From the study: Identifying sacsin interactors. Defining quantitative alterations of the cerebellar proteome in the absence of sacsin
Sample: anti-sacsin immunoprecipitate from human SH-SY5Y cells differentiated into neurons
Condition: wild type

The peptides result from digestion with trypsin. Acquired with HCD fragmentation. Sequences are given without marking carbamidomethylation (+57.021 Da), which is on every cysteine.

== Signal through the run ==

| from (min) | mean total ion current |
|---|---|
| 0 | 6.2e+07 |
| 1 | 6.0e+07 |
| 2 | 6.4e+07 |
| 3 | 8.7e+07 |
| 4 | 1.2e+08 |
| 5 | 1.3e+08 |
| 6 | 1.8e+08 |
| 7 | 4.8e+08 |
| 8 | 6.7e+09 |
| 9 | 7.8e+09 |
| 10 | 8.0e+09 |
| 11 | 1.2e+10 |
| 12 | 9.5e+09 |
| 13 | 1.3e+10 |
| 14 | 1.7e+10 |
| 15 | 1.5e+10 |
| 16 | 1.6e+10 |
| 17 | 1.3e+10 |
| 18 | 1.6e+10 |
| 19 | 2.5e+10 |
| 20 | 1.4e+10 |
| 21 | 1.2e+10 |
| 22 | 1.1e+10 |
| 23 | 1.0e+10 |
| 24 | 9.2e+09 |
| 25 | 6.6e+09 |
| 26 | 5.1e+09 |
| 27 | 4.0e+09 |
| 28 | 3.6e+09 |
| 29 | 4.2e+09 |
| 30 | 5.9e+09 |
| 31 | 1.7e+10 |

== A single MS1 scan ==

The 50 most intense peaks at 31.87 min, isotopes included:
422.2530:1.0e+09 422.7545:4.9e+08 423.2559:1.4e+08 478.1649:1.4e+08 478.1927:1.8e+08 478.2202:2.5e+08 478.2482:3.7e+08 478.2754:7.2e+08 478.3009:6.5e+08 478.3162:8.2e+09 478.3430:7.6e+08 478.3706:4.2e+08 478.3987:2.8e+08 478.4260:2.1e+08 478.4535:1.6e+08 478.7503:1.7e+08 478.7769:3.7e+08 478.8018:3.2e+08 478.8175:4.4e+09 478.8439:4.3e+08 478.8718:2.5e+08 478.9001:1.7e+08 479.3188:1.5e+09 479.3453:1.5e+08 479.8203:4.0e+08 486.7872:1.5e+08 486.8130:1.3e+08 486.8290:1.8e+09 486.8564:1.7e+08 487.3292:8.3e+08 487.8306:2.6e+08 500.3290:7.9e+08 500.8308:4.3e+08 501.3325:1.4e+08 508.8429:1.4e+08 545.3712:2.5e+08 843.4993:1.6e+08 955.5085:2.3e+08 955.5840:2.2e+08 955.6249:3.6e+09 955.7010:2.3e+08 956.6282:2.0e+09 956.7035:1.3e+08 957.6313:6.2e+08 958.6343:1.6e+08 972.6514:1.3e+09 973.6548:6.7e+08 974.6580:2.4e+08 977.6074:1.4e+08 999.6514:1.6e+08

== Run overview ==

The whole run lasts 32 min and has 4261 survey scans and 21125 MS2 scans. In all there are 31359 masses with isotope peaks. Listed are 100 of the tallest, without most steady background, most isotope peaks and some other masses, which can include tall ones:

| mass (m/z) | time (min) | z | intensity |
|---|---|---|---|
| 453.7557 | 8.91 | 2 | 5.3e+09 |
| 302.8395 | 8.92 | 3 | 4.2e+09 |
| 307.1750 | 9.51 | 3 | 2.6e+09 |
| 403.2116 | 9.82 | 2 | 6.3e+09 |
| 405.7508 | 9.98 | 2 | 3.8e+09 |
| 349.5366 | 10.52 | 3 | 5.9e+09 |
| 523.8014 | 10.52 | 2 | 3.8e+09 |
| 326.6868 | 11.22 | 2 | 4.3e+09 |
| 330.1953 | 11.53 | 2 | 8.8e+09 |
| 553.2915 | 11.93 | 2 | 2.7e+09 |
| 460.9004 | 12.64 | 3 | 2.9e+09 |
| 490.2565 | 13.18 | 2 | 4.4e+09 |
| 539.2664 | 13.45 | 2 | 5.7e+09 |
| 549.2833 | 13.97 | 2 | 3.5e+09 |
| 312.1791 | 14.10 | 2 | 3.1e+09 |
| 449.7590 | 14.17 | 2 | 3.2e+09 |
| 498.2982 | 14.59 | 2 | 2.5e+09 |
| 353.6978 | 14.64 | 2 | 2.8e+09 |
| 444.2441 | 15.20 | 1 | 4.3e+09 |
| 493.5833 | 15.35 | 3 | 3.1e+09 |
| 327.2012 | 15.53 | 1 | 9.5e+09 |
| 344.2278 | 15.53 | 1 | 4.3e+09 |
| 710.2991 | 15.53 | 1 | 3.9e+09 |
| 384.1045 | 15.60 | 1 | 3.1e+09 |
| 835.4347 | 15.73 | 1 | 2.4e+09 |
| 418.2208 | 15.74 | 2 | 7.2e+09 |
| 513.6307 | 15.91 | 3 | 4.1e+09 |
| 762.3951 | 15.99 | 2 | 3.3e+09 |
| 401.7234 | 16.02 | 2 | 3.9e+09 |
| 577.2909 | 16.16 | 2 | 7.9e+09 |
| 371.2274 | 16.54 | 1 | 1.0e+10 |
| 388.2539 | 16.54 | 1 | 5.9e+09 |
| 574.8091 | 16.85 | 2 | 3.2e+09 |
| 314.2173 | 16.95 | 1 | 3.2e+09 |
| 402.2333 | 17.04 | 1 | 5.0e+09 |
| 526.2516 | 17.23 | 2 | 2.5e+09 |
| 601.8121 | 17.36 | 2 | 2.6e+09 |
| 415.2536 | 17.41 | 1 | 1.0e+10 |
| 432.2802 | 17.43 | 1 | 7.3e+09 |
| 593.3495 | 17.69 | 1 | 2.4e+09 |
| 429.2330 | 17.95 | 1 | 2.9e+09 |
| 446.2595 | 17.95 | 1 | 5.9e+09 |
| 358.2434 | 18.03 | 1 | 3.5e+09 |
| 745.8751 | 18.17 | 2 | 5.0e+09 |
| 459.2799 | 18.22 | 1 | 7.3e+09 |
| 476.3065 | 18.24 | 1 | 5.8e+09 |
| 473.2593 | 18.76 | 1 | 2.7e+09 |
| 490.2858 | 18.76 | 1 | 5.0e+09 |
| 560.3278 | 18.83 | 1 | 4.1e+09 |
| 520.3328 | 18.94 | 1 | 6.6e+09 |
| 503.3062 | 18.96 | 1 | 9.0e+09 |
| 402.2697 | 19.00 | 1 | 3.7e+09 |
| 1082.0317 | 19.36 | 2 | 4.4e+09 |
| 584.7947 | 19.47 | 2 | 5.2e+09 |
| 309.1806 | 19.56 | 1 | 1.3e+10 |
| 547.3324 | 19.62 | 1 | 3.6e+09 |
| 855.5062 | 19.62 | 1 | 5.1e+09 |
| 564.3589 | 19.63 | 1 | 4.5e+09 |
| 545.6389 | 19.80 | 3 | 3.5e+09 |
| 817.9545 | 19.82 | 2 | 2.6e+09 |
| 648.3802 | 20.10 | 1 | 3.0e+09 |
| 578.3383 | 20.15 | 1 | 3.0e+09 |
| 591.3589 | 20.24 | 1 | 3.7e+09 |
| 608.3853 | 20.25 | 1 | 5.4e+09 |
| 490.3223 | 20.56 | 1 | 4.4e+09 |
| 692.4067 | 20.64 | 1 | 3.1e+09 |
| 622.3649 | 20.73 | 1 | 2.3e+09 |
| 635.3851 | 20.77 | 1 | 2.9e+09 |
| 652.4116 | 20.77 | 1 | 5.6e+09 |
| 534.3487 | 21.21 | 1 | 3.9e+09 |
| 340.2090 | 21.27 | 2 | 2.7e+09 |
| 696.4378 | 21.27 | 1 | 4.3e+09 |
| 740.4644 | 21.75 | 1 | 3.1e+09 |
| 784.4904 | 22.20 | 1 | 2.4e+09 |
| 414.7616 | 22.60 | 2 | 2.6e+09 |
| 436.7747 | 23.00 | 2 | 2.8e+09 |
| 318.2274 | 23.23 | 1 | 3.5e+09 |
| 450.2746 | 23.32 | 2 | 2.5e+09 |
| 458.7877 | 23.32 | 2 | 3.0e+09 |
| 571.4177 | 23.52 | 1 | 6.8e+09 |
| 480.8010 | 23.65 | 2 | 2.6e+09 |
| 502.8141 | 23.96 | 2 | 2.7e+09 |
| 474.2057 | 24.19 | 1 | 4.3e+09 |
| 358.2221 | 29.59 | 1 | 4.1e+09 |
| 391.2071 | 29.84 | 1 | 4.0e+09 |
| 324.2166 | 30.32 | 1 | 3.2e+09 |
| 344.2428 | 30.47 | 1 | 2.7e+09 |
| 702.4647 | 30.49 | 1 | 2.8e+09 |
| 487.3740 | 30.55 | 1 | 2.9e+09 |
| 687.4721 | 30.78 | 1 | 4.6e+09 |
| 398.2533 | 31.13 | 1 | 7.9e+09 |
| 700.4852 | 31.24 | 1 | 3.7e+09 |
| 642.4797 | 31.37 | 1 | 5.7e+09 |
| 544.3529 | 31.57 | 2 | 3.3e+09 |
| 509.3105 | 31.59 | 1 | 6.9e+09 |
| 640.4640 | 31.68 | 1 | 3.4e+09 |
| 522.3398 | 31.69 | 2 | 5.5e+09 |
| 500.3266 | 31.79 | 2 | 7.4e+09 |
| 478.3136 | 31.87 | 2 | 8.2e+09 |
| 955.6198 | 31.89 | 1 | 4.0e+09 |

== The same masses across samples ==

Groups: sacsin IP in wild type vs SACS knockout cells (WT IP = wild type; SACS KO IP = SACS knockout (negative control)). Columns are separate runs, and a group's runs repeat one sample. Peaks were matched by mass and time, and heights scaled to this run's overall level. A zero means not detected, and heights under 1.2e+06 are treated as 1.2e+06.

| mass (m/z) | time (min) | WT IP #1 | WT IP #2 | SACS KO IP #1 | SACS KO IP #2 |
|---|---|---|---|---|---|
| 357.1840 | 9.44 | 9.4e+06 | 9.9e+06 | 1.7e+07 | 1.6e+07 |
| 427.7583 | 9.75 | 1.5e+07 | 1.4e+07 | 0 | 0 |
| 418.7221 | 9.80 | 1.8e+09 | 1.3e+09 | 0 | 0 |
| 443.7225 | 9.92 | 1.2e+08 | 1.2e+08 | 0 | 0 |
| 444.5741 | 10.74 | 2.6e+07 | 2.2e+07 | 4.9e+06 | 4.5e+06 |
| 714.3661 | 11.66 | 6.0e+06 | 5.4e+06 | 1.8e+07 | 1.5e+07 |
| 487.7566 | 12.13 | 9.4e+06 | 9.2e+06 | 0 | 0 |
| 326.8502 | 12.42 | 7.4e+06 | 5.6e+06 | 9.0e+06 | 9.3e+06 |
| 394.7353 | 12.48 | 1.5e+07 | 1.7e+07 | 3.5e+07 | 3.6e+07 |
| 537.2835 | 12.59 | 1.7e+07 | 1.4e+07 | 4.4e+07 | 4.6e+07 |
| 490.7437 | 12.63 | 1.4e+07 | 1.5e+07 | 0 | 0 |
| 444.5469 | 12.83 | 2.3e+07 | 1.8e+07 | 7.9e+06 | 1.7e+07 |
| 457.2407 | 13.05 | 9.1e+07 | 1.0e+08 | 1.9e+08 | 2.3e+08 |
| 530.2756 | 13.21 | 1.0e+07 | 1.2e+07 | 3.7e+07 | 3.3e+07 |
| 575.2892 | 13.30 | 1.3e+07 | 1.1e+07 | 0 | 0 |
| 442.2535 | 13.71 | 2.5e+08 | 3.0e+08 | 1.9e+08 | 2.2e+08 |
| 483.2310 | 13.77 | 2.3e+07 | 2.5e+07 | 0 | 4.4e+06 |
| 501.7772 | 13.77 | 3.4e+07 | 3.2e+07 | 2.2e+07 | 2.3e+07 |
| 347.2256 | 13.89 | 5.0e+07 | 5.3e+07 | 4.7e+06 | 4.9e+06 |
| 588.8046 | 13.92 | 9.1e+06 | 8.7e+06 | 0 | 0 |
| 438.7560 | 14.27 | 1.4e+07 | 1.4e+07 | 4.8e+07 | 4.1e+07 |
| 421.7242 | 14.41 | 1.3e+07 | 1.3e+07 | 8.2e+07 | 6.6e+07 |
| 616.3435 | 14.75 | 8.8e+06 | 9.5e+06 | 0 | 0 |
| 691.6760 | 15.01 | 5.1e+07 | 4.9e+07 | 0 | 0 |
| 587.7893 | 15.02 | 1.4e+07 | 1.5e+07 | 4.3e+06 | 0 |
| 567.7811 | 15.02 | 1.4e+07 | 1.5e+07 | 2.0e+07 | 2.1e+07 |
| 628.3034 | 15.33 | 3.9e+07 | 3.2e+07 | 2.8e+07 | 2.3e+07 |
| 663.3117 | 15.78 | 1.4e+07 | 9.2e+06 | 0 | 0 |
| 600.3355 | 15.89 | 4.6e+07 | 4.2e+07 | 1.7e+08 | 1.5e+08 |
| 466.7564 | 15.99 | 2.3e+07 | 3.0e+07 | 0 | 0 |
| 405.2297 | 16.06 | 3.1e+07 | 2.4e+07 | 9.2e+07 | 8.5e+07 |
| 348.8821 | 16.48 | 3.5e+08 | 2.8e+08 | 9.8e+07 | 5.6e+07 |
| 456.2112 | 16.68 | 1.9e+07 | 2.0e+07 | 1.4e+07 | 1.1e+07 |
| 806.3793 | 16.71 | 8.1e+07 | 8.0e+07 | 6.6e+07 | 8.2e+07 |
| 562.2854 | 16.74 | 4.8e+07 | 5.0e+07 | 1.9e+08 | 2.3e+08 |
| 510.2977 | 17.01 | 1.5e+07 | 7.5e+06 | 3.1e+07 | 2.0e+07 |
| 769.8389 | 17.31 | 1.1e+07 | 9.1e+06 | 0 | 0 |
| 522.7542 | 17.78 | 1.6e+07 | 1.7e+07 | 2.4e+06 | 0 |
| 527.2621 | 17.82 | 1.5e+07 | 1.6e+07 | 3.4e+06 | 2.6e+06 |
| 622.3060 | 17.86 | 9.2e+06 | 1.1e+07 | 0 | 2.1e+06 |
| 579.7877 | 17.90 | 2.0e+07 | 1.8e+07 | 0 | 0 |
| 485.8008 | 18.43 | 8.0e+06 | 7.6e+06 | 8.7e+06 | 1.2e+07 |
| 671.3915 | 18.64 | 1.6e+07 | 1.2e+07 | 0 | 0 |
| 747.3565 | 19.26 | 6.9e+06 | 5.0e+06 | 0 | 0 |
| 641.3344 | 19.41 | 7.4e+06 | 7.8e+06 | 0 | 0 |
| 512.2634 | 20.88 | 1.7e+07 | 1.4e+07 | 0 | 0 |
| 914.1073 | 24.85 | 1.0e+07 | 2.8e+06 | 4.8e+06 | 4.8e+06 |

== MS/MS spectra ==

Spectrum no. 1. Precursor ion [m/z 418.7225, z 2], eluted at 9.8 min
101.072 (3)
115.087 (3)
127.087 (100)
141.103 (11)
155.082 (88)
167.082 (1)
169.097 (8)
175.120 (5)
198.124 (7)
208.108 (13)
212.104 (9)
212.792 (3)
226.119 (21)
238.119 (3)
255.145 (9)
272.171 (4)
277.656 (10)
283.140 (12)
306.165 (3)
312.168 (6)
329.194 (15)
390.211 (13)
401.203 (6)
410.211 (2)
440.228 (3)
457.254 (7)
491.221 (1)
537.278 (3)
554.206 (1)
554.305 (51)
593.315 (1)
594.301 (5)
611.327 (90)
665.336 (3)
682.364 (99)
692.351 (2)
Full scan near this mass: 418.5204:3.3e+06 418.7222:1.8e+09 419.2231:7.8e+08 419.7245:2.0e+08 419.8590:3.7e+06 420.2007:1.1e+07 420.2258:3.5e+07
Assignments: 101.072 -> imm. Q, 127.087 -> a2, 141.103 -> int. PA-CO, 155.082 -> b2, 169.097 -> int. PA, 175.120 -> y1, 198.124 -> a3, 208.108 -> b3-H2O, 226.119 -> b3, 255.145 -> y2-NH3, 272.171 -> y2, 277.656 -> y5 2+, 283.140 -> b4, 306.165 -> y6 2+, 312.168 -> y3-NH3, 329.194 -> y3, 390.211 -> y8 2+, 410.211 -> p-NH3 2+, 440.228 -> y4-NH3, 457.254 -> y4, 491.221 -> b6-NH3, 537.278 -> y5-NH3, 554.305 -> y5, 594.301 -> y6-NH3, 611.327 -> y6, 665.336 -> y7-NH3, 682.364 -> y7
Proposed peptides:
#1 GPAGPQGPR - 99%
From: Collagen alpha-1(I) chain (COL1A1, P02452)

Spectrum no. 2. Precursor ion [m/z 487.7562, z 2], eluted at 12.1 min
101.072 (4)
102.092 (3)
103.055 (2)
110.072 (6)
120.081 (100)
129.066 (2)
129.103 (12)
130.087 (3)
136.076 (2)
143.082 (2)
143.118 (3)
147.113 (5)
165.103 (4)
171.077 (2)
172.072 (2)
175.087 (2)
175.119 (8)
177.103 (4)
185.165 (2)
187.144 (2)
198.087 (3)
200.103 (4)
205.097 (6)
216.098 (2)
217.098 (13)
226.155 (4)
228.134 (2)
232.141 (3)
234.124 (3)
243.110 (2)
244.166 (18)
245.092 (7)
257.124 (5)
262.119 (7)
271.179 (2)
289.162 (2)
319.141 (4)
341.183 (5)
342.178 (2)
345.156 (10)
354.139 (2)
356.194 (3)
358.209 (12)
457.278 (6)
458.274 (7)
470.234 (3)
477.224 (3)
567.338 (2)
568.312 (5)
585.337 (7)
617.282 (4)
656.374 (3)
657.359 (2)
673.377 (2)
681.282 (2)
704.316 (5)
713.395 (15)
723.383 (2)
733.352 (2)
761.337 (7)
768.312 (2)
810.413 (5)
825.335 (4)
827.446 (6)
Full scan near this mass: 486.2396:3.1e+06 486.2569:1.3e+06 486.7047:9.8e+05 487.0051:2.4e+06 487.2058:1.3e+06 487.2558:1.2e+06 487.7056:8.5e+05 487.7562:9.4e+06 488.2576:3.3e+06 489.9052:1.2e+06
Assignments: 101.072 -> imm. Q, 120.081 -> imm. F, 129.066 -> int. GA, 129.103 -> y1-H2O, 130.087 -> y1-NH3, 147.113 -> y1, 172.072 -> int. NG, 200.103 -> int. AQ, 226.155 -> y2-H2O, 228.134 -> int. QV, 234.124 -> a2, 243.110 -> int. NGA, 244.166 -> y2, 245.092 -> b2-NH3, 257.124 -> int. GAQ, 262.119 -> b2, 319.141 -> b3, 341.183 -> y3-NH3, 342.178 -> int. QVN, 356.194 -> int. GAQV, 358.209 -> y3, 457.278 -> y4, 568.312 -> y5-NH3, 585.337 -> y5, 656.374 -> y6, 713.395 -> y7, 810.413 -> y8-NH3, 827.446 -> y8
Proposed peptides:
#1 FNGAQVNPK - 99%
From: Sacsin (SACS, Q9NZJ4)
Probably co-isolated: FGSGM(+15.99)NMGR, charge 2, m/z 486.71; its peaks: 175.119 -> y1, 205.097 -> b2, 232.141 -> y2, 477.224 -> y4, 681.282 -> y6, 768.312 -> y7, 825.335 -> y8

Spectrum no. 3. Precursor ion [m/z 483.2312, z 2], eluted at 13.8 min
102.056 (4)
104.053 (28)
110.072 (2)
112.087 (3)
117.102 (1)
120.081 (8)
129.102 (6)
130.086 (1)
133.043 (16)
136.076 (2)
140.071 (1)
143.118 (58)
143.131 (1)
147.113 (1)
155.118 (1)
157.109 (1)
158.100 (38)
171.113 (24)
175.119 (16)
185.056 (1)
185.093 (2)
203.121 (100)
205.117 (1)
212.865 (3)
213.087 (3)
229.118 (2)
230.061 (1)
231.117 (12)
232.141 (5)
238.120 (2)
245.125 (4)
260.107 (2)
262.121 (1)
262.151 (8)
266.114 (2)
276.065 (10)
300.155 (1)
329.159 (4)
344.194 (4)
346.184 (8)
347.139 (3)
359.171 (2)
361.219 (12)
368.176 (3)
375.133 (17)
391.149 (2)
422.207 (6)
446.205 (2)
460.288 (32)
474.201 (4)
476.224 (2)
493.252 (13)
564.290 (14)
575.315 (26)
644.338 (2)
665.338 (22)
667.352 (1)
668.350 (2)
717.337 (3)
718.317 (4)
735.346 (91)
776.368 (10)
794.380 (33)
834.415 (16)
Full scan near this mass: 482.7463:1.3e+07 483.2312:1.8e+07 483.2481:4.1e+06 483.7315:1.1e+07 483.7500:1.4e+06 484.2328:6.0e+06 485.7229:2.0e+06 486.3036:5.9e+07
Assignments: 104.053 -> imm. M, 112.087 -> imm. R-NH3, 133.043 -> imm. C(cam), 157.109 -> y1-H2O, 175.119 -> y1, 203.121 -> a2, 231.117 -> b2, 245.125 -> y2-NH3, 260.107 -> int. VC, 262.151 -> y2, 276.065 -> int. CD, 344.194 -> y3-NH3, 359.171 -> y6-H2O 2+, 361.219 -> y3, 368.176 -> y6 2+, 375.133 -> int. VCD, 391.149 -> b3, 460.288 -> y4, 474.201 -> int. VCDV, 575.315 -> y5, 717.337 -> y6-H2O, 718.317 -> y6-NH3, 735.346 -> y6, 834.415 -> y7
Proposed peptides:
#1 MVCDVVSR - 99%
From: Guanine nucleotide-binding protein G(o) subunit alpha (GNAO1, P09471)
Probably co-isolated: AVETAFNGR, charge 2, m/z 482.75; its peaks: 171.113 -> b2, 232.141 -> y2, 300.155 -> b3, 346.184 -> y3, 493.252 -> y4, 564.290 -> y5, 665.338 -> y6, 794.380 -> y7

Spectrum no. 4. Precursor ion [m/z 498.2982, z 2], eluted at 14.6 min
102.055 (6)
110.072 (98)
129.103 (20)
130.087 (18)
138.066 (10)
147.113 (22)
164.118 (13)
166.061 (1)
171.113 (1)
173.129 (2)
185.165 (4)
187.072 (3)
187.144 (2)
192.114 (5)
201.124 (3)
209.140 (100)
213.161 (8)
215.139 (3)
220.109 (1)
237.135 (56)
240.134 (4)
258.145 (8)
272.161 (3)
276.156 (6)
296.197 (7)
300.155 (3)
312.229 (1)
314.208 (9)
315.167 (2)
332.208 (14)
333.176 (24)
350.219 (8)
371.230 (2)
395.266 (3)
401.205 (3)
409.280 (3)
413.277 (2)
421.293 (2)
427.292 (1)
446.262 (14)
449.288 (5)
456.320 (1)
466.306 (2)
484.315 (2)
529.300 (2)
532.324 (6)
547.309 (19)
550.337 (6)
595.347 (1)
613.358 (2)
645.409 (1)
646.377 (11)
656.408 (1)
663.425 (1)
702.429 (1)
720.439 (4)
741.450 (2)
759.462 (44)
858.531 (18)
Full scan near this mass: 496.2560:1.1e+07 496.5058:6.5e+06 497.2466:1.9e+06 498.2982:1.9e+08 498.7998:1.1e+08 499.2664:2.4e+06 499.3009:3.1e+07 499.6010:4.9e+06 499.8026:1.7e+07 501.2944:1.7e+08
Assignments: 102.055 -> imm. E, 110.072 -> imm. H, 129.103 -> y1-H2O, 130.087 -> y1-NH3, 147.113 -> y1, 171.113 -> int. LG, 173.129 -> int. VT-CO, 185.165 -> int. VL-CO, 187.072 -> int. GE, 187.144 -> int. TL-CO, 201.124 -> int. VT, 209.140 -> a2, 213.161 -> int. VL, 215.139 -> int. TL, 237.135 -> b2, 258.145 -> y2-H2O, 272.161 -> int. TLG, 276.156 -> y2, 296.197 -> int. LVT-H2O, 300.155 -> int. LGE, 312.229 -> int. VLV, 314.208 -> int. LVT, 315.167 -> y3-H2O, 333.176 -> y3, 350.219 -> b3, 371.230 -> y7-H2O 2+, 401.205 -> int. TLGE, 413.277 -> int. VLVT, 421.293 -> a4, 427.292 -> int. LVTL, 446.262 -> y4, 449.288 -> b4, 529.300 -> y5-H2O, 532.324 -> b5-H2O, 547.309 -> y5, 550.337 -> b5, 645.409 -> b6-H2O, 646.377 -> y6, 663.425 -> b6, 702.429 -> b7-H2O, 720.439 -> b7, 741.450 -> y7-H2O, 759.462 -> y7, 858.531 -> y8
Proposed peptides:
#1 HVLVTLGEK - 99%
From: Myosin light polypeptide 6 (MYL6, P60660)

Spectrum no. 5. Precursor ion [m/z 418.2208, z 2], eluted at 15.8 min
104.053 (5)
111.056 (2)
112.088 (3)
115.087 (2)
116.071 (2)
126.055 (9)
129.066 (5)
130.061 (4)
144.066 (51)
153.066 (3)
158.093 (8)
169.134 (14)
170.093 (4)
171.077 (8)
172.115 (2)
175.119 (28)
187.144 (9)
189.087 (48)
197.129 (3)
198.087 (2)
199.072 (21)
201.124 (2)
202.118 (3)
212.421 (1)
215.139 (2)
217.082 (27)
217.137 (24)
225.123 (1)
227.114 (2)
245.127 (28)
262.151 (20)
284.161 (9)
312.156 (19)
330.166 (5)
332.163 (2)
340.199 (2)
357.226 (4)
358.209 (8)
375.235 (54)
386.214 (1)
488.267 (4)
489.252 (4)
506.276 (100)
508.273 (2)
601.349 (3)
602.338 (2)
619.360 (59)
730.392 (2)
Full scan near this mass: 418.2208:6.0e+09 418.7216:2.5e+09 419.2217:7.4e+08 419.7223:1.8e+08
Assignments: 104.053 -> imm. M, 112.088 -> imm. R-NH3, 158.093 -> y1-NH3, 175.119 -> y1, 187.144 -> int. TL-CO, 189.087 -> a2, 197.129 -> int. TL-H2O, 199.072 -> b2-H2O, 201.124 -> int. IS, 215.139 -> int. TL, 217.082 -> b2, 245.127 -> y2-NH3, 262.151 -> y2, 312.156 -> b3-H2O, 330.166 -> b3, 332.163 -> int. MIS, 357.226 -> y3-H2O, 358.209 -> y3-NH3, 375.235 -> y3, 488.267 -> y4-H2O, 489.252 -> y4-NH3, 506.276 -> y4, 601.349 -> y5-H2O, 602.338 -> y5-NH3, 619.360 -> y5
Proposed peptides:
#1 DTLMISR - 98%

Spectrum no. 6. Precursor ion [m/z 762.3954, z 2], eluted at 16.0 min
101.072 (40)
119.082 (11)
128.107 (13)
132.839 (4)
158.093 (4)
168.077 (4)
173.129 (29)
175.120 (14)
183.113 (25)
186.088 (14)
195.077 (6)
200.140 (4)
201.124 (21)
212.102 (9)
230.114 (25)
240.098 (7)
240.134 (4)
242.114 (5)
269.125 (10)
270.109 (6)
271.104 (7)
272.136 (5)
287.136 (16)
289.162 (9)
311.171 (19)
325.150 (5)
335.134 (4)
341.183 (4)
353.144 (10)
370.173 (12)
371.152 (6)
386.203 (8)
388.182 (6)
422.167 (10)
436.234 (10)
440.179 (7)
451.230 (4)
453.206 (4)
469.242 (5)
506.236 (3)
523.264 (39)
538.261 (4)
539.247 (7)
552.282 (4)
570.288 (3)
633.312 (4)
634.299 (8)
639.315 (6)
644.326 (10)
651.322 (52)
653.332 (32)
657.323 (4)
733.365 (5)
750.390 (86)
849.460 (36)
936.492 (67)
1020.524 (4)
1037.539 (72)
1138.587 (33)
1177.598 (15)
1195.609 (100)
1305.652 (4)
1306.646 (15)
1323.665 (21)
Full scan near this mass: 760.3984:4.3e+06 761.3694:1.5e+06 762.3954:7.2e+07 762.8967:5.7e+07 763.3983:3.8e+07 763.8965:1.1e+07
Assignments: 101.072 -> imm. Q, 158.093 -> y1-NH3, 173.129 -> a2, 175.120 -> y1, 183.113 -> b2-H2O, 186.088 -> int. QG, 201.124 -> b2, 212.102 -> int. TQ-H2O, 230.114 -> int. TQ, 269.125 -> int. TQG-H2O, 272.136 -> y2-NH3, 287.136 -> int. TQG, 289.162 -> y2, 311.171 -> b3-H2O, 386.203 -> b4, 388.182 -> int. TQGT, 436.234 -> y3, 469.242 -> b5-H2O, 506.236 -> y4-NH3, 523.264 -> y4, 570.288 -> b6-H2O, 633.312 -> y5-H2O, 634.299 -> y5-NH3, 651.322 -> y5, 653.332 -> y12-H2O 2+, 657.323 -> b7-H2O, 733.365 -> y6-NH3, 750.390 -> y6, 849.460 -> y7, 936.492 -> y8, 1037.539 -> y9, 1138.587 -> y10, 1177.598 -> y11-H2O, 1195.609 -> y11, 1305.652 -> y12-H2O, 1306.646 -> y12-NH3, 1323.665 -> y12
Proposed peptides:
#1 VTQGTTSVVQSFNR - 99%

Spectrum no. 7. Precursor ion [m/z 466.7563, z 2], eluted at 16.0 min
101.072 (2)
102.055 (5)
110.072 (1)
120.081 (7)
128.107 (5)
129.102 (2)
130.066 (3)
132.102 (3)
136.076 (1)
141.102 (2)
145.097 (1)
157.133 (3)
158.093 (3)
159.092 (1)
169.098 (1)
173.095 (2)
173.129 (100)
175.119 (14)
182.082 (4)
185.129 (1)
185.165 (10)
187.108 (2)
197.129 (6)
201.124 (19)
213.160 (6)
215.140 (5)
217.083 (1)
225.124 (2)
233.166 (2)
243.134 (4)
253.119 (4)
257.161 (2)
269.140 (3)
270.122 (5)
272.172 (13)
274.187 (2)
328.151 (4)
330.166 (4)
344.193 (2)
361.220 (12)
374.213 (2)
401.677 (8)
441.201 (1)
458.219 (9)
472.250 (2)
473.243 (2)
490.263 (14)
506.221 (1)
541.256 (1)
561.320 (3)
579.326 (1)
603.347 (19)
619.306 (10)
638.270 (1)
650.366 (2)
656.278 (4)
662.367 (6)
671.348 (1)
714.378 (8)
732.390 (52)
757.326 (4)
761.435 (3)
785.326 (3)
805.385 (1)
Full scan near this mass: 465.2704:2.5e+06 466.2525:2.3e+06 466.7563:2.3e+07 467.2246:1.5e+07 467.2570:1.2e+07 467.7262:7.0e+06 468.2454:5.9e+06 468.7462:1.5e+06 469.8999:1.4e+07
Assignments: 102.055 -> imm. E, 158.093 -> y1-NH3, 169.098 -> int. SV-H2O, 173.129 -> a2, 175.119 -> y1, 187.108 -> int. SV, 201.124 -> b2, 215.140 -> int. IE-CO, 217.083 -> int. ES, 225.124 -> int. IE-H2O, 243.134 -> int. IE, 257.161 -> y2-NH3, 274.187 -> y2, 330.166 -> b3, 344.193 -> y3-NH3, 361.220 -> y3, 472.250 -> y4-H2O, 490.263 -> y4, 603.347 -> y5, 714.378 -> y6-H2O, 732.390 -> y6
Proposed peptides:
#1 SIELESVR - 99%
From: Neurofilament medium polypeptide (NEFM, P07197)

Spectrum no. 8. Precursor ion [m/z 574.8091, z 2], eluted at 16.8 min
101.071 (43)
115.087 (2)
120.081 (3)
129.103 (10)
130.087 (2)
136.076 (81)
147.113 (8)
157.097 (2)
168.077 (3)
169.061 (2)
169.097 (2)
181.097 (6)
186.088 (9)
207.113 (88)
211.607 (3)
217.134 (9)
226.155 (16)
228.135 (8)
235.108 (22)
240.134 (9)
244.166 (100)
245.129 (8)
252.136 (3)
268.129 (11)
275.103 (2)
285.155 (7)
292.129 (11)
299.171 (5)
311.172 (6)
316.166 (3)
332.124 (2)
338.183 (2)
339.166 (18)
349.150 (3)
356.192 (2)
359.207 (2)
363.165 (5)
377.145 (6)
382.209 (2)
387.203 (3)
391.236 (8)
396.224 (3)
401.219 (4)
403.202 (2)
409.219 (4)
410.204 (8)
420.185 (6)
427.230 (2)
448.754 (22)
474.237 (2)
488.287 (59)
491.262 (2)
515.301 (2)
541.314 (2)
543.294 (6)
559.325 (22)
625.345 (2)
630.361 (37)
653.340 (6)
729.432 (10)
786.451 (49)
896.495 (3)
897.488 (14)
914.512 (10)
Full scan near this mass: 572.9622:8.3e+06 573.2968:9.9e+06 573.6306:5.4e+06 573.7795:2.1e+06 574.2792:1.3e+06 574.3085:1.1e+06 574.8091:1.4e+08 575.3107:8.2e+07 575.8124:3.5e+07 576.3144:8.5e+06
Assignments: 101.071 -> imm. Q, 120.081 -> imm. F, 129.103 -> y1-H2O, 130.087 -> y1-NH3, 136.076 -> imm. Y, 147.113 -> y1, 157.097 -> int. GV, 169.097 -> int. AP, 186.088 -> int. QG, 207.113 -> a2, 217.134 -> int. PF-CO, 226.155 -> y2-H2O, 228.135 -> int. GVA, 235.108 -> b2, 240.134 -> int. AAP, 244.166 -> y2, 245.129 -> int. PF, 285.155 -> int. QGV, 292.129 -> int. YQ, 299.171 -> int. GVAA, 316.166 -> int. APF, 349.150 -> int. YQG, 356.192 -> int. QGVA, 363.165 -> b3, 387.203 -> int. AAPF, 391.236 -> y3, 420.185 -> b4, 488.287 -> y4, 559.325 -> y5, 630.361 -> y6, 729.432 -> y7, 786.451 -> y8, 897.488 -> y9-NH3, 914.512 -> y9
Proposed peptides:
#1 AYQGVAAPFPK - 99%
From: Neurosecretory protein VGF (VGF, O15240)

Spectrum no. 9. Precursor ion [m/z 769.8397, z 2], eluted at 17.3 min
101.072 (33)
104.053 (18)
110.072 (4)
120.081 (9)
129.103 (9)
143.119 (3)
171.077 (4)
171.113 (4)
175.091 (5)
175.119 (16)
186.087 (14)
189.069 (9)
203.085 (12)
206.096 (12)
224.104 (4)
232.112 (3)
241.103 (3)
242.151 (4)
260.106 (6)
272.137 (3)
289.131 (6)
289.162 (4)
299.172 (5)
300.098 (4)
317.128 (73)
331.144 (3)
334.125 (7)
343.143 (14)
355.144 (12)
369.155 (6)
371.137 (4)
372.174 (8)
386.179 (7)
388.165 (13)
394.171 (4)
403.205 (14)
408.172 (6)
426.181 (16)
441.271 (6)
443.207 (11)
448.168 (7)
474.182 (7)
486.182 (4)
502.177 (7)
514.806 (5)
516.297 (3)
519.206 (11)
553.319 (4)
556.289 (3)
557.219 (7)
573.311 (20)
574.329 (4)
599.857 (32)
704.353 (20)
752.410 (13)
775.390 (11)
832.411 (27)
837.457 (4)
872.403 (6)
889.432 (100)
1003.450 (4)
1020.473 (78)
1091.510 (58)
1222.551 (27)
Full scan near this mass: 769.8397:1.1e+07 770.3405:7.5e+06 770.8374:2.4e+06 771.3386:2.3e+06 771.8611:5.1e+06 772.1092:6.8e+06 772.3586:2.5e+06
Assignments: 101.072 -> imm. Q, 104.053 -> imm. M, 143.119 -> int. GI-CO, 171.113 -> int. GI, 175.091 -> int. MA-CO, 175.119 -> y1, 186.087 -> int. GQ, 189.069 -> b2, 203.085 -> int. MA, 232.112 -> int. QM-CO, 260.106 -> int. QM, 272.137 -> y2-NH3, 289.131 -> a3, 289.162 -> y2, 300.098 -> b3-NH3, 317.128 -> b3, 331.144 -> int. QMA, 334.125 -> int. MAM, 386.179 -> y3-NH3, 388.165 -> int. GQMA, 403.205 -> y3, 448.168 -> b4, 502.177 -> b5-NH3, 519.206 -> b5, 556.289 -> y5-NH3, 573.311 -> y5, 704.353 -> y6, 775.390 -> y7, 832.411 -> y8, 872.403 -> y9-NH3, 889.432 -> y9, 1003.450 -> y10-NH3, 1020.473 -> y10, 1091.510 -> y11, 1222.551 -> y12
Proposed peptides:
#1 MGQMAMGGAMGINNR - 99%
From: Non-POU domain-containing octamer-binding protein (NONO, Q15233)

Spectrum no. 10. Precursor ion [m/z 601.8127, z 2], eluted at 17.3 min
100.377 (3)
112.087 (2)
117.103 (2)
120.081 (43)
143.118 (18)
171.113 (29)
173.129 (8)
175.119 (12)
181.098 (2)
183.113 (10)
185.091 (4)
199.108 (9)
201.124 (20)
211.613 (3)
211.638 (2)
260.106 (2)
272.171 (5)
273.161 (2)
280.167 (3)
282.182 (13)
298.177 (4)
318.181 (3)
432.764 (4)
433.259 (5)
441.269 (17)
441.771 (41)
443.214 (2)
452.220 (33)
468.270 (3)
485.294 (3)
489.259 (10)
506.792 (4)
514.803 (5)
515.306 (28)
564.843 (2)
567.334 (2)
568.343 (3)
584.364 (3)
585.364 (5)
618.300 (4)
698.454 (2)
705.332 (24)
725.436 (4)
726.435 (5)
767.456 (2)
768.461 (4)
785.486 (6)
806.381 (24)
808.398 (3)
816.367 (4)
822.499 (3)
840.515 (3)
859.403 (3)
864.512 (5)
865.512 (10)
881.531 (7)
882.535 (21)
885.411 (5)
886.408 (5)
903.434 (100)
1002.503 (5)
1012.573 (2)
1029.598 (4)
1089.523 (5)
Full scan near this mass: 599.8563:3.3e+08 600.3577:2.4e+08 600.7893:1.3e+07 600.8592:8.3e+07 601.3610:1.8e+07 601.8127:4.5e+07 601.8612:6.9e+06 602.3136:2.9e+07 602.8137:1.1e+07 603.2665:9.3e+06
Assignments: 112.087 -> imm. R-NH3, 171.113 -> int. PT-CO, 173.129 -> a2, 175.119 -> y1, 181.098 -> int. PT-H2O, 183.113 -> b2-H2O, 199.108 -> int. PT, 201.124 -> b2, 280.167 -> int. VPT-H2O, 282.182 -> b3-H2O, 298.177 -> int. VPT, 443.214 -> y7-H2O 2+, 452.220 -> y7 2+, 489.259 -> y3, 618.300 -> y4, 705.332 -> y5, 806.381 -> y6, 886.408 -> y7-NH3, 903.434 -> y7, 1002.503 -> y8
Proposed peptides:
#1 LSVPTSEWQR - 99%

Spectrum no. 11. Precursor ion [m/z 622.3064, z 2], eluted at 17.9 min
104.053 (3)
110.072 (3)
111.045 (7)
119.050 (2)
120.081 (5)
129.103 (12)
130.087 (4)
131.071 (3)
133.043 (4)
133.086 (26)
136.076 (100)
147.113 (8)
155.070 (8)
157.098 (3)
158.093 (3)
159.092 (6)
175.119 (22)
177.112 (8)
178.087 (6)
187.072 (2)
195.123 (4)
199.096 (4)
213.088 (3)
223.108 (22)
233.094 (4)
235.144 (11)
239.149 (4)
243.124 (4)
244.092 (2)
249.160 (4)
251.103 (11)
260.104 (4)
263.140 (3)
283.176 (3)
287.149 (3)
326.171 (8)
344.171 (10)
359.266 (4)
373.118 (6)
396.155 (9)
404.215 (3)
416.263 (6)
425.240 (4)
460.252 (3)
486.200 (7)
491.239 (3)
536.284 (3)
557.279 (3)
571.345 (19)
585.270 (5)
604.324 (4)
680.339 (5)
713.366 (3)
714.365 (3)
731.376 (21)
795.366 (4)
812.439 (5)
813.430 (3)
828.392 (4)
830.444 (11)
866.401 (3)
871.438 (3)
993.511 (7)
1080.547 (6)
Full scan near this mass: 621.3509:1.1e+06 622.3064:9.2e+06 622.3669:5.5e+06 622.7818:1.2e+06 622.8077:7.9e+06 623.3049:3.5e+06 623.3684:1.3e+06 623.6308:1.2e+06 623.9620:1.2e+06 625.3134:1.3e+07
Assignments: 129.103 -> y1-H2O, 130.087 -> y1-NH3, 133.043 -> imm. C(cam), 136.076 -> imm. Y, 147.113 -> y1, 213.088 -> int. PD, 223.108 -> a2, 233.094 -> b2-H2O, 235.144 -> int. YV-CO, 251.103 -> b2, 260.104 -> int. VC, 263.140 -> int. YV, 326.171 -> int. PDL, 359.266 -> y3, 373.118 -> int. CPD, 396.155 -> b3-H2O, 425.240 -> int. PDLV, 486.200 -> int. CPDL, 571.345 -> y5, 713.366 -> y6-H2O, 731.376 -> y6, 812.439 -> y7-H2O, 830.444 -> y7, 993.511 -> y8, 1080.547 -> y9
Proposed peptides:
#1 YSYVCPDLVK - 99%
From: Actin-related protein 3 (ACTR3, P61158)

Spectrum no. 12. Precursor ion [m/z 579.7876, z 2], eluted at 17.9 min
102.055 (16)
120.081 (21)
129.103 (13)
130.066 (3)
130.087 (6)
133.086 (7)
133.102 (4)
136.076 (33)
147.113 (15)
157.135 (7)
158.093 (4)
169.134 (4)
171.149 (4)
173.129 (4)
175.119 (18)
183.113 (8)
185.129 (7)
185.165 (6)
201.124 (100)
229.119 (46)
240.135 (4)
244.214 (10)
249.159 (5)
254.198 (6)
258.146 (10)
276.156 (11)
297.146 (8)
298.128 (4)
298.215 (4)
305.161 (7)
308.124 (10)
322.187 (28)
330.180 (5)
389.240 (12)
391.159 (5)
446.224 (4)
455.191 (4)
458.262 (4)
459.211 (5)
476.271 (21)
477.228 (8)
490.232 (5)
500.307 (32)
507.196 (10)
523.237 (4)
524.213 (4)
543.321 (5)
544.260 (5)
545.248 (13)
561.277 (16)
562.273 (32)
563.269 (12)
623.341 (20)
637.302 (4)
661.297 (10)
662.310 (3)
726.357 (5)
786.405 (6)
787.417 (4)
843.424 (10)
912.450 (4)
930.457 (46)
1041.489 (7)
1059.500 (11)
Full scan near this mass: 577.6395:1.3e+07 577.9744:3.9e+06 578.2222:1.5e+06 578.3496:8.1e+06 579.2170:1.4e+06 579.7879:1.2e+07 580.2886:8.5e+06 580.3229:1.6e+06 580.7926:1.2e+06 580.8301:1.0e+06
Assignments: 102.055 -> imm. E, 120.081 -> imm. F, 129.103 -> y1-H2O, 130.087 -> y1-NH3, 136.076 -> imm. Y, 147.113 -> y1, 201.124 -> a2, 229.119 -> b2, 258.146 -> y2-H2O, 276.156 -> y2, 308.124 -> int. SGY, 389.240 -> y3, 455.191 -> int. SGYF, 458.262 -> y4-H2O, 476.271 -> y4, 623.341 -> y5, 786.405 -> y6, 843.424 -> y7, 912.450 -> y8-H2O, 930.457 -> y8, 1041.489 -> y9-H2O, 1059.500 -> y9
Proposed peptides:
#1 VESGYFSLEK - 99%
From: Myosin phosphatase Rho-interacting protein (MPRIP, Q6WCQ1)

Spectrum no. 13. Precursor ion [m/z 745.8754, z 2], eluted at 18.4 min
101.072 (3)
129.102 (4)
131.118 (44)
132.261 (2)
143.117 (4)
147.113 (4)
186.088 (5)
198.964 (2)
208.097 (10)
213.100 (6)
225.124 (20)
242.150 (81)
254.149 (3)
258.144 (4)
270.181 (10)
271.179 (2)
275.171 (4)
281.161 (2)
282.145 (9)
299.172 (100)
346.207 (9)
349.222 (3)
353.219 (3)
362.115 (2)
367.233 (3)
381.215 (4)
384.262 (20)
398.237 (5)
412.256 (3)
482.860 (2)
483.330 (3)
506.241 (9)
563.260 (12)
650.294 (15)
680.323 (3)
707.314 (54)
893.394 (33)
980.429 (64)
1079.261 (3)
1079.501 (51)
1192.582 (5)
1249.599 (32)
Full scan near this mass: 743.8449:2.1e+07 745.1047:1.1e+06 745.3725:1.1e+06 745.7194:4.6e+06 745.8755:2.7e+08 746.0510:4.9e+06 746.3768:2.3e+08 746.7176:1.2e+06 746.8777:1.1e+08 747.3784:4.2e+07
Assignments: 101.072 -> imm. Q, 129.102 -> y1-H2O, 147.113 -> y1, 186.088 -> int. QG, 225.124 -> b2-NH3, 242.150 -> b2, 258.144 -> y2-NH3, 270.181 -> int. GIV, 271.179 -> a3, 275.171 -> y2, 281.161 -> b3-H2O, 282.145 -> b3-NH3, 299.172 -> b3, 346.207 -> y3, 362.115 -> int. GSGC, 384.262 -> a4, 398.237 -> int. QGIV, 412.256 -> b4, 506.241 -> y4, 563.260 -> y5, 650.294 -> y6, 680.323 -> y13-H2O 2+, 707.314 -> y7, 893.394 -> y8, 980.429 -> y9, 1079.501 -> y10, 1192.582 -> y11, 1249.599 -> y12
Proposed peptides:
#1 LQGIVSWGSGCAQK - 99%
From: Serine protease 1 (PRSS1, P00760, Bos taurus), a common contaminant

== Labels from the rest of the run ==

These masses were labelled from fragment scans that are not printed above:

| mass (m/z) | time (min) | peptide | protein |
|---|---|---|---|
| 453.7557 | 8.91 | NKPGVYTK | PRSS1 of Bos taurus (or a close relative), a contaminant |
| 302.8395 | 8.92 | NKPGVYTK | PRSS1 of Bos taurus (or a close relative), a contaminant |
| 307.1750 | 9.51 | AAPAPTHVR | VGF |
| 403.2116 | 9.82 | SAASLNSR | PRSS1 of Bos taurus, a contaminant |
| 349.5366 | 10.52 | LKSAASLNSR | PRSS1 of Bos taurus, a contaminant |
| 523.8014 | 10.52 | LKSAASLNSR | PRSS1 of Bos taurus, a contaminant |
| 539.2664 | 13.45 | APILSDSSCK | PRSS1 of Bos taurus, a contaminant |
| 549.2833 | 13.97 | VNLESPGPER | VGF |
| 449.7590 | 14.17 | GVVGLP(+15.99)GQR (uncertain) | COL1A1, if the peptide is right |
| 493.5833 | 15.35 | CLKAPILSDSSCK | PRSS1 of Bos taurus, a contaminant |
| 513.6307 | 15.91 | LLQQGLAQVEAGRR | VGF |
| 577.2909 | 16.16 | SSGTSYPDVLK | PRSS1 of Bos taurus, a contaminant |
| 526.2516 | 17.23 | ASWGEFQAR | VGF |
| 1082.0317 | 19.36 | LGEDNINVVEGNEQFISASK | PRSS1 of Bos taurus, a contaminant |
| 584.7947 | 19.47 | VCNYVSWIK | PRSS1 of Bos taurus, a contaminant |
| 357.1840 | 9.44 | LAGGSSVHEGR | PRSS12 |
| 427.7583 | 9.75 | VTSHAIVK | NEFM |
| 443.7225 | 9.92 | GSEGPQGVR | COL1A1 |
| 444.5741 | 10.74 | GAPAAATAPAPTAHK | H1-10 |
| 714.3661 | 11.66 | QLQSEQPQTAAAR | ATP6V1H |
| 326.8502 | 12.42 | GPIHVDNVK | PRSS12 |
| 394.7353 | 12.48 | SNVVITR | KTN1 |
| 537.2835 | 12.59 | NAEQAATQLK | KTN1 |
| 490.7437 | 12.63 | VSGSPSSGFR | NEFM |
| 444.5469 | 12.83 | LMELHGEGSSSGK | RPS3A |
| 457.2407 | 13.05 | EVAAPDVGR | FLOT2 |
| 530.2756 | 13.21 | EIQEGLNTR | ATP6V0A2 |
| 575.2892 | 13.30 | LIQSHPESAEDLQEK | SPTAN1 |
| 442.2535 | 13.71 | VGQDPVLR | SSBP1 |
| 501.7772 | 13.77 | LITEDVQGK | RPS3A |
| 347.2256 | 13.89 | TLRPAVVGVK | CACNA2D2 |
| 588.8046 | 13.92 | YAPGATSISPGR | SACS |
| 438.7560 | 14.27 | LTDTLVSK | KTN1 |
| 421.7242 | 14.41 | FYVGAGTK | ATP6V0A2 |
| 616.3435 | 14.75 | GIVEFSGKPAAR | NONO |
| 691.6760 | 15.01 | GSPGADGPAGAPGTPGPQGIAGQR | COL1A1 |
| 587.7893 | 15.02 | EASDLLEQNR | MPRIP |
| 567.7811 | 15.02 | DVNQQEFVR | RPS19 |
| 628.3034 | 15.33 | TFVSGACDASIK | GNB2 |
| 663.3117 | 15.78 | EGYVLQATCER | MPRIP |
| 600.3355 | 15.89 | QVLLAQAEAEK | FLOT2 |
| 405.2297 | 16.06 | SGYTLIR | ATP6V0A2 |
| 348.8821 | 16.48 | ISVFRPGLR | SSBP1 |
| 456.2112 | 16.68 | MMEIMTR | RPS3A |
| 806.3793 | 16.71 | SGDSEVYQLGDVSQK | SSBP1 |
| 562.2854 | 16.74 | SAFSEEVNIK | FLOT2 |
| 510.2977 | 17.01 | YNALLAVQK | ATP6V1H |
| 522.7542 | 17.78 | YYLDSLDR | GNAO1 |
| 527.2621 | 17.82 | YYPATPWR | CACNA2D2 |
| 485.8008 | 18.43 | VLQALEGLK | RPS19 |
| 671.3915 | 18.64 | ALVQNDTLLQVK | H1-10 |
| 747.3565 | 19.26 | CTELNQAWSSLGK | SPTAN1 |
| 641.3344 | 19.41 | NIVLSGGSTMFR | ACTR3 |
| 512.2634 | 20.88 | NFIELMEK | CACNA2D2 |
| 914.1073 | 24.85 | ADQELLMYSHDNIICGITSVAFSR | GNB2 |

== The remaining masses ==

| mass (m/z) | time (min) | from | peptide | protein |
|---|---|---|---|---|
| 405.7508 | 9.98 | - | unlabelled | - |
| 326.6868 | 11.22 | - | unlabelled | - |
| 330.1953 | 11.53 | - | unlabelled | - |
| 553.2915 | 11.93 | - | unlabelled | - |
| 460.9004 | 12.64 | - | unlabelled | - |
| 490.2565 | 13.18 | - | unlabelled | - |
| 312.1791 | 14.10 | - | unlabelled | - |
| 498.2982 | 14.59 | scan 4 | HVLVTLGEK | MYL6 |
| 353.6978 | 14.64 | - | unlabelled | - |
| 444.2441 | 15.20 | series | probably an ethoxylated polymer, one of a series with steps of C2H4O | - |
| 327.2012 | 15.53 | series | probably an ethoxylated polymer, one of a series with steps of C2H4O | - |
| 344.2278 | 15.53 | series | probably an ethoxylated polymer, one of a series with steps of C2H4O | - |
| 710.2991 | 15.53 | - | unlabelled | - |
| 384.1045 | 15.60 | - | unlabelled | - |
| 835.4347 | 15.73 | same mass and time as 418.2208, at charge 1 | DTLMISR | - |
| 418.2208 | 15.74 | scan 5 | DTLMISR | - |
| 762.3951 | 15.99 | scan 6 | VTQGTTSVVQSFNR | - |
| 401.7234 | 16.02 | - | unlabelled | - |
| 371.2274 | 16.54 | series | probably an ethoxylated polymer, one of a series with steps of C2H4O | - |
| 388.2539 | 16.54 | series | probably an ethoxylated polymer, one of a series with steps of C2H4O | - |
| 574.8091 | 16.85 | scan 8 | AYQGVAAPFPK | VGF |
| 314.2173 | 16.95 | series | probably an ethoxylated polymer, one of a series with steps of C2H4O | - |
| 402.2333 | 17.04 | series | probably an ethoxylated polymer, one of a series with steps of C2H4O | - |
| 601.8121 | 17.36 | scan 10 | LSVPTSEWQR | - |
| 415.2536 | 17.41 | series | probably an ethoxylated polymer, one of a series with steps of C2H4O | - |
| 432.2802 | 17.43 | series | probably an ethoxylated polymer, one of a series with steps of C2H4O | - |
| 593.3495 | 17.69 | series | probably an ethoxylated polymer, one of a series with steps of C2H4O | - |
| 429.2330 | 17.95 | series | probably an ethoxylated polymer, one of a series with steps of C2H4O | - |
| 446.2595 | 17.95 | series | probably an ethoxylated polymer, one of a series with steps of C2H4O | - |
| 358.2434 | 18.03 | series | probably an ethoxylated polymer, one of a series with steps of C2H4O | - |
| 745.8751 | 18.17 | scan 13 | LQGIVSWGSGCAQK | PRSS1 of Bos taurus, a contaminant |
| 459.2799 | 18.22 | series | probably an ethoxylated polymer, one of a series with steps of C2H4O | - |
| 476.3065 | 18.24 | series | probably an ethoxylated polymer, one of a series with steps of C2H4O | - |
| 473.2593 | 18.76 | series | probably an ethoxylated polymer, one of a series with steps of C2H4O | - |
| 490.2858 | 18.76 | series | probably an ethoxylated polymer, one of a series with steps of C2H4O | - |
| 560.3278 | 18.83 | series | probably an ethoxylated polymer, one of a series with steps of C2H4O | - |
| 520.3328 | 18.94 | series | probably an ethoxylated polymer, one of a series with steps of C2H4O | - |
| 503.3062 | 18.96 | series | probably an ethoxylated polymer, one of a series with steps of C2H4O | - |
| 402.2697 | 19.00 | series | probably an ethoxylated polymer, one of a series with steps of C2H4O | - |
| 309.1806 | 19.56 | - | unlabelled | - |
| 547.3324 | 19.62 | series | probably an ethoxylated polymer, one of a series with steps of C2H4O | - |
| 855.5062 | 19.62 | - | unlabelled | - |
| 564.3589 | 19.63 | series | probably an ethoxylated polymer, one of a series with steps of C2H4O | - |
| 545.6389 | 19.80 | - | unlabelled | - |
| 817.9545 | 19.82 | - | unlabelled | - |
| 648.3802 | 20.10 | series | probably an ethoxylated polymer, one of a series with steps of C2H4O | - |
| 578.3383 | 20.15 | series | probably an ethoxylated polymer, one of a series with steps of C2H4O | - |
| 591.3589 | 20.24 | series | probably an ethoxylated polymer, one of a series with steps of C2H4O | - |
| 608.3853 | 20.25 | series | probably an ethoxylated polymer, one of a series with steps of C2H4O | - |
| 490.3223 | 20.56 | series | probably an ethoxylated polymer, one of a series with steps of C2H4O | - |
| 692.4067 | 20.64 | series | probably an ethoxylated polymer, one of a series with steps of C2H4O | - |
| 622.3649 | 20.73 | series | probably an ethoxylated polymer, one of a series with steps of C2H4O | - |
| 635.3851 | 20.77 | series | probably an ethoxylated polymer, one of a series with steps of C2H4O | - |
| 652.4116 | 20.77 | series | probably an ethoxylated polymer, one of a series with steps of C2H4O | - |
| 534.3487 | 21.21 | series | probably an ethoxylated polymer, one of a series with steps of C2H4O | - |
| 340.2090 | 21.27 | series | probably an ethoxylated polymer, one of a series with steps of C2H4O | - |
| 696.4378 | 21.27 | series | probably an ethoxylated polymer, one of a series with steps of C2H4O | - |
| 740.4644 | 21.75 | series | probably an ethoxylated polymer, one of a series with steps of C2H4O | - |
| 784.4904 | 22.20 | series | probably an ethoxylated polymer, one of a series with steps of C2H4O | - |
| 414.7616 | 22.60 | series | probably an ethoxylated polymer, one of a series with steps of C2H4O | - |
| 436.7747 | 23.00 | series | probably an ethoxylated polymer, one of a series with steps of C2H4O | - |
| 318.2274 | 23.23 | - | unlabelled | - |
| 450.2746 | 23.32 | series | probably an ethoxylated polymer, one of a series with steps of C2H4O | - |
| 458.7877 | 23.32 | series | probably an ethoxylated polymer, one of a series with steps of C2H4O | - |
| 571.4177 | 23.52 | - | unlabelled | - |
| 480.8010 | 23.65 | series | probably an ethoxylated polymer, one of a series with steps of C2H4O | - |
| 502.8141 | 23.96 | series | probably an ethoxylated polymer, one of a series with steps of C2H4O | - |
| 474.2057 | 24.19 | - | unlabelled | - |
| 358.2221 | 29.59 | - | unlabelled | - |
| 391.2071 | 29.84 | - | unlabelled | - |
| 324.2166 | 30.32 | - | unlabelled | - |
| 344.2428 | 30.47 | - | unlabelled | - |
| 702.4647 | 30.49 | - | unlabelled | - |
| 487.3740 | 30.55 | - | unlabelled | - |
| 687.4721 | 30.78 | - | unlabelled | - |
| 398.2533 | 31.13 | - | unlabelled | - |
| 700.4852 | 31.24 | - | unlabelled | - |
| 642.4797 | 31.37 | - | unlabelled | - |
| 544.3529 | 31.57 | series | probably an ethoxylated polymer, one of a series with steps of C2H4O | - |
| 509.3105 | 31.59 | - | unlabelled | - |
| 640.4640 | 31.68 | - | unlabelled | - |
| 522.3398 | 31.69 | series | probably an ethoxylated polymer, one of a series with steps of C2H4O | - |
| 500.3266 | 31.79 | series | probably an ethoxylated polymer, one of a series with steps of C2H4O | - |
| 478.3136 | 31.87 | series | probably an ethoxylated polymer, one of a series with steps of C2H4O | - |
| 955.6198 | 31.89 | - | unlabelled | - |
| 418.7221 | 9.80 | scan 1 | GPAGPQGPR | COL1A1 |
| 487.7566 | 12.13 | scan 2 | FNGAQVNPK | SACS |
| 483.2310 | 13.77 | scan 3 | MVCDVVSR | GNAO1 |
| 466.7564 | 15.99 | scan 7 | SIELESVR | NEFM |
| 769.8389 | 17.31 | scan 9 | MGQMAMGGAMGINNR | NONO |
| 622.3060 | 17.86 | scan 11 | YSYVCPDLVK | ACTR3 |
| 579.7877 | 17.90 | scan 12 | VESGYFSLEK | MPRIP |

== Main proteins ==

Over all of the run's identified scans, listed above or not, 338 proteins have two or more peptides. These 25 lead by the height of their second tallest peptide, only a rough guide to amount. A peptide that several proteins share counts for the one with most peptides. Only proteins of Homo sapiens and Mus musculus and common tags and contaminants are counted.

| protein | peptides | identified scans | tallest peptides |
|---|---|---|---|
| Serine protease 1 (PRSS1, P00760, Bos taurus), a common contaminant | 45 | 289 | 7.9e+09 6.3e+09 5.9e+09 |
| Neurosecretory protein VGF (VGF, O15240) | 56 | 288 | 4.1e+09 3.5e+09 3.2e+09 |
| Collagen alpha-1(I) chain (COL1A1, P02452) | 50 | 170 | 3.2e+09 1.8e+09 1.5e+09 |
| Collagen alpha-2(I) chain (COL1A2, P08123) | 21 | 50 | 1.6e+09 1.6e+09 9.5e+08 |
| Actin, cytoplasmic 2 (ACTG1, P63261) | 34 | 93 | 1.7e+09 1.5e+09 1.3e+09 |
| Myosin-9 (MYH9, P35579) | 183 | 422 | 1.4e+09 1.3e+09 1.2e+09 |
| Myosin light chain 6B (MYL6B, P14649) | 13 | 28 | 2.1e+09 1.2e+09 3.6e+08 |
| Keratin, type I cytoskeletal 10 (KRT10, P13645), a common contaminant | 42 | 65 | 1.8e+09 1.1e+09 8.2e+08 |
| Myosin light polypeptide 6 (MYL6, P60660) | 9 | 27 | 2.5e+09 9.7e+08 5.4e+08 |
| Keratin, type II cytoskeletal 1 (KRT1, P04264), a common contaminant | 55 | 101 | 8.9e+08 8.3e+08 8.1e+08 |
| Isoform 2 of Tropomyosin alpha-3 chain (TPM3, P06753-2) (or a close relative) | 26 | 44 | 1.0e+09 8.1e+08 4.2e+08 |
| Vimentin (VIM, P08670) | 52 | 93 | 6.0e+08 5.1e+08 4.9e+08 |
| Calmodulin-1 (CALM1, P0DP23) | 11 | 27 | 2.2e+09 4.8e+08 3.7e+08 |
| Myosin-10 (MYH10, P35580) | 142 | 258 | 1.2e+09 4.3e+08 4.1e+08 |
| Keratin, type I cytoskeletal 9 (KRT9, P35527), a common contaminant | 32 | 64 | 6.1e+08 4.3e+08 3.8e+08 |
| Tropomyosin alpha-4 chain (TPM4, P67936) | 31 | 49 | 1.2e+09 3.7e+08 3.2e+08 |
| Arginine and glutamate-rich protein 1 (ARGLU1, Q9NWB6) | 10 | 16 | 4.5e+08 3.4e+08 1.2e+08 |
| Myosin regulatory light chain 12A (MYL12A, P19105) (or a close relative) | 11 | 25 | 7.2e+08 3.1e+08 3.0e+08 |
| Rho GTPase-activating protein 36 (ARHGAP36, Q6ZRI8) | 28 | 65 | 3.2e+08 2.9e+08 2.1e+08 |
| Collagen alpha-1(I) chain (Col1a1, P11087, Mus musculus) | 8 | 25 | 1.7e+09 2.7e+08 1.7e+08 |
| Drebrin (DBN1, Q16643) | 24 | 40 | 4.1e+08 2.6e+08 1.7e+08 |
| Single-stranded DNA-binding protein, mitochondrial (SSBP1, Q04837) | 9 | 16 | 3.5e+08 2.5e+08 8.1e+07 |
| V-type proton ATPase 116 kDa subunit a 1 (ATP6V0A1, Q93050) | 31 | 51 | 3.5e+08 2.2e+08 1.7e+08 |
| Keratin, type II cytoskeletal 2 epidermal (KRT2, P35908), a common contaminant | 36 | 43 | 4.3e+08 2.2e+08 2.1e+08 |
| Unconventional myosin-Ib (MYO1B, O43795) | 50 | 78 | 3.6e+08 1.8e+08 1.2e+08 |

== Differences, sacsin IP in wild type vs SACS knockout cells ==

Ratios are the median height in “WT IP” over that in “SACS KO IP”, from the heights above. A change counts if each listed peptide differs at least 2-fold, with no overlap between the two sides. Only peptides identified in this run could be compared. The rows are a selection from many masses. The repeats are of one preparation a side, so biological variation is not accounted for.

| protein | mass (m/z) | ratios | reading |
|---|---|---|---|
| Collagen alpha-1(I) chain (COL1A1, P02452) | 418.7221, 443.7225, 691.6760 | over 1300, over 100, over 42 | higher in WT IP, not detected in SACS KO IP |
| Neurofilament medium polypeptide (NEFM, P07197) | 466.7564, 427.7583, 490.7437 | over 22, over 12, over 12 | higher in WT IP, not detected in SACS KO IP |
| Voltage-dependent calcium channel subunit alpha-2/delta-2 (CACNA2D2, Q9NY47) | 347.2256, 512.2634, 527.2621 | 11, over 13, 5.2 | higher in WT IP |
| Myosin phosphatase Rho-interacting protein (MPRIP, Q6WCQ1) | 579.7877, 587.7893, 663.3117 | over 16, 5.3, over 9.7 | higher in WT IP |
| Guanine nucleotide-binding protein G(o) subunit alpha (GNAO1, P09471) | 483.2310, 522.7542 | 8.6, 9.2 | higher in WT IP |
| Histone H1.10 (H1-10, Q92522) | 444.5741, 671.3915 | 5.1, over 12 | higher in WT IP |
| Non-POU domain-containing octamer-binding protein (NONO, Q15233) | 769.8389, 616.3435 | over 8.4, over 7.6 | higher in WT IP, not detected in SACS KO IP |
| Sacsin (SACS, Q9NZJ4) | 487.7566, 588.8046 | over 7.8, over 7.4 | higher in WT IP, not detected in SACS KO IP |
| Spectrin alpha chain, non-erythrocytic 1 (SPTAN1, Q13813) | 575.2892, 747.3565 | over 10, over 5 | higher in WT IP, not detected in SACS KO IP |
| Actin-related protein 3 (ACTR3, P61158) | 622.3060, 641.3344 | over 6.1, over 6.3 | higher in WT IP |
| Small ribosomal subunit protein eS1 (RPS3A, P61247) | 501.7772, 444.5469, 456.2112 | 1.47, 1.6, 1.6 | no clear change |
| Guanine nucleotide-binding protein G(I)/G(S)/G(T) subunit beta-2 (GNB2, P62879) | 628.3034, 914.1073 | 1.4, 1.3 | no clear change |
| Single-stranded DNA-binding protein, mitochondrial (SSBP1, Q04837) | 348.8821, 442.2535, 806.3793 | 4.1, 1.3, 1.1 | no clear change |
| Small ribosomal subunit protein eS19 (RPS19, P39019) | 567.7811, 485.8008 | 0.71, 0.75 | no clear change |
| Neurotrypsin (PRSS12, P56730) | 357.1840, 326.8502 | 0.58, 0.71 | no clear change |
| V-type proton ATPase subunit H (ATP6V1H, Q9UI12) | 510.2977, 714.3661 | 0.44, 0.35 | lower in WT IP |
| Kinectin (KTN1, Q86UP2) | 537.2835, 394.7353, 438.7560 | 0.34, 0.45, 0.31 | lower in WT IP |
| V-type proton ATPase 116 kDa subunit a 2 (ATP6V0A2, Q9Y487) | 405.2297, 421.7242, 530.2756 | 0.31, 0.18, 0.31 | lower in WT IP |
| Flotillin-2 (FLOT2, Q14254) | 457.2407, 562.2854, 600.3355 | 0.45, 0.23, 0.28 | lower in WT IP |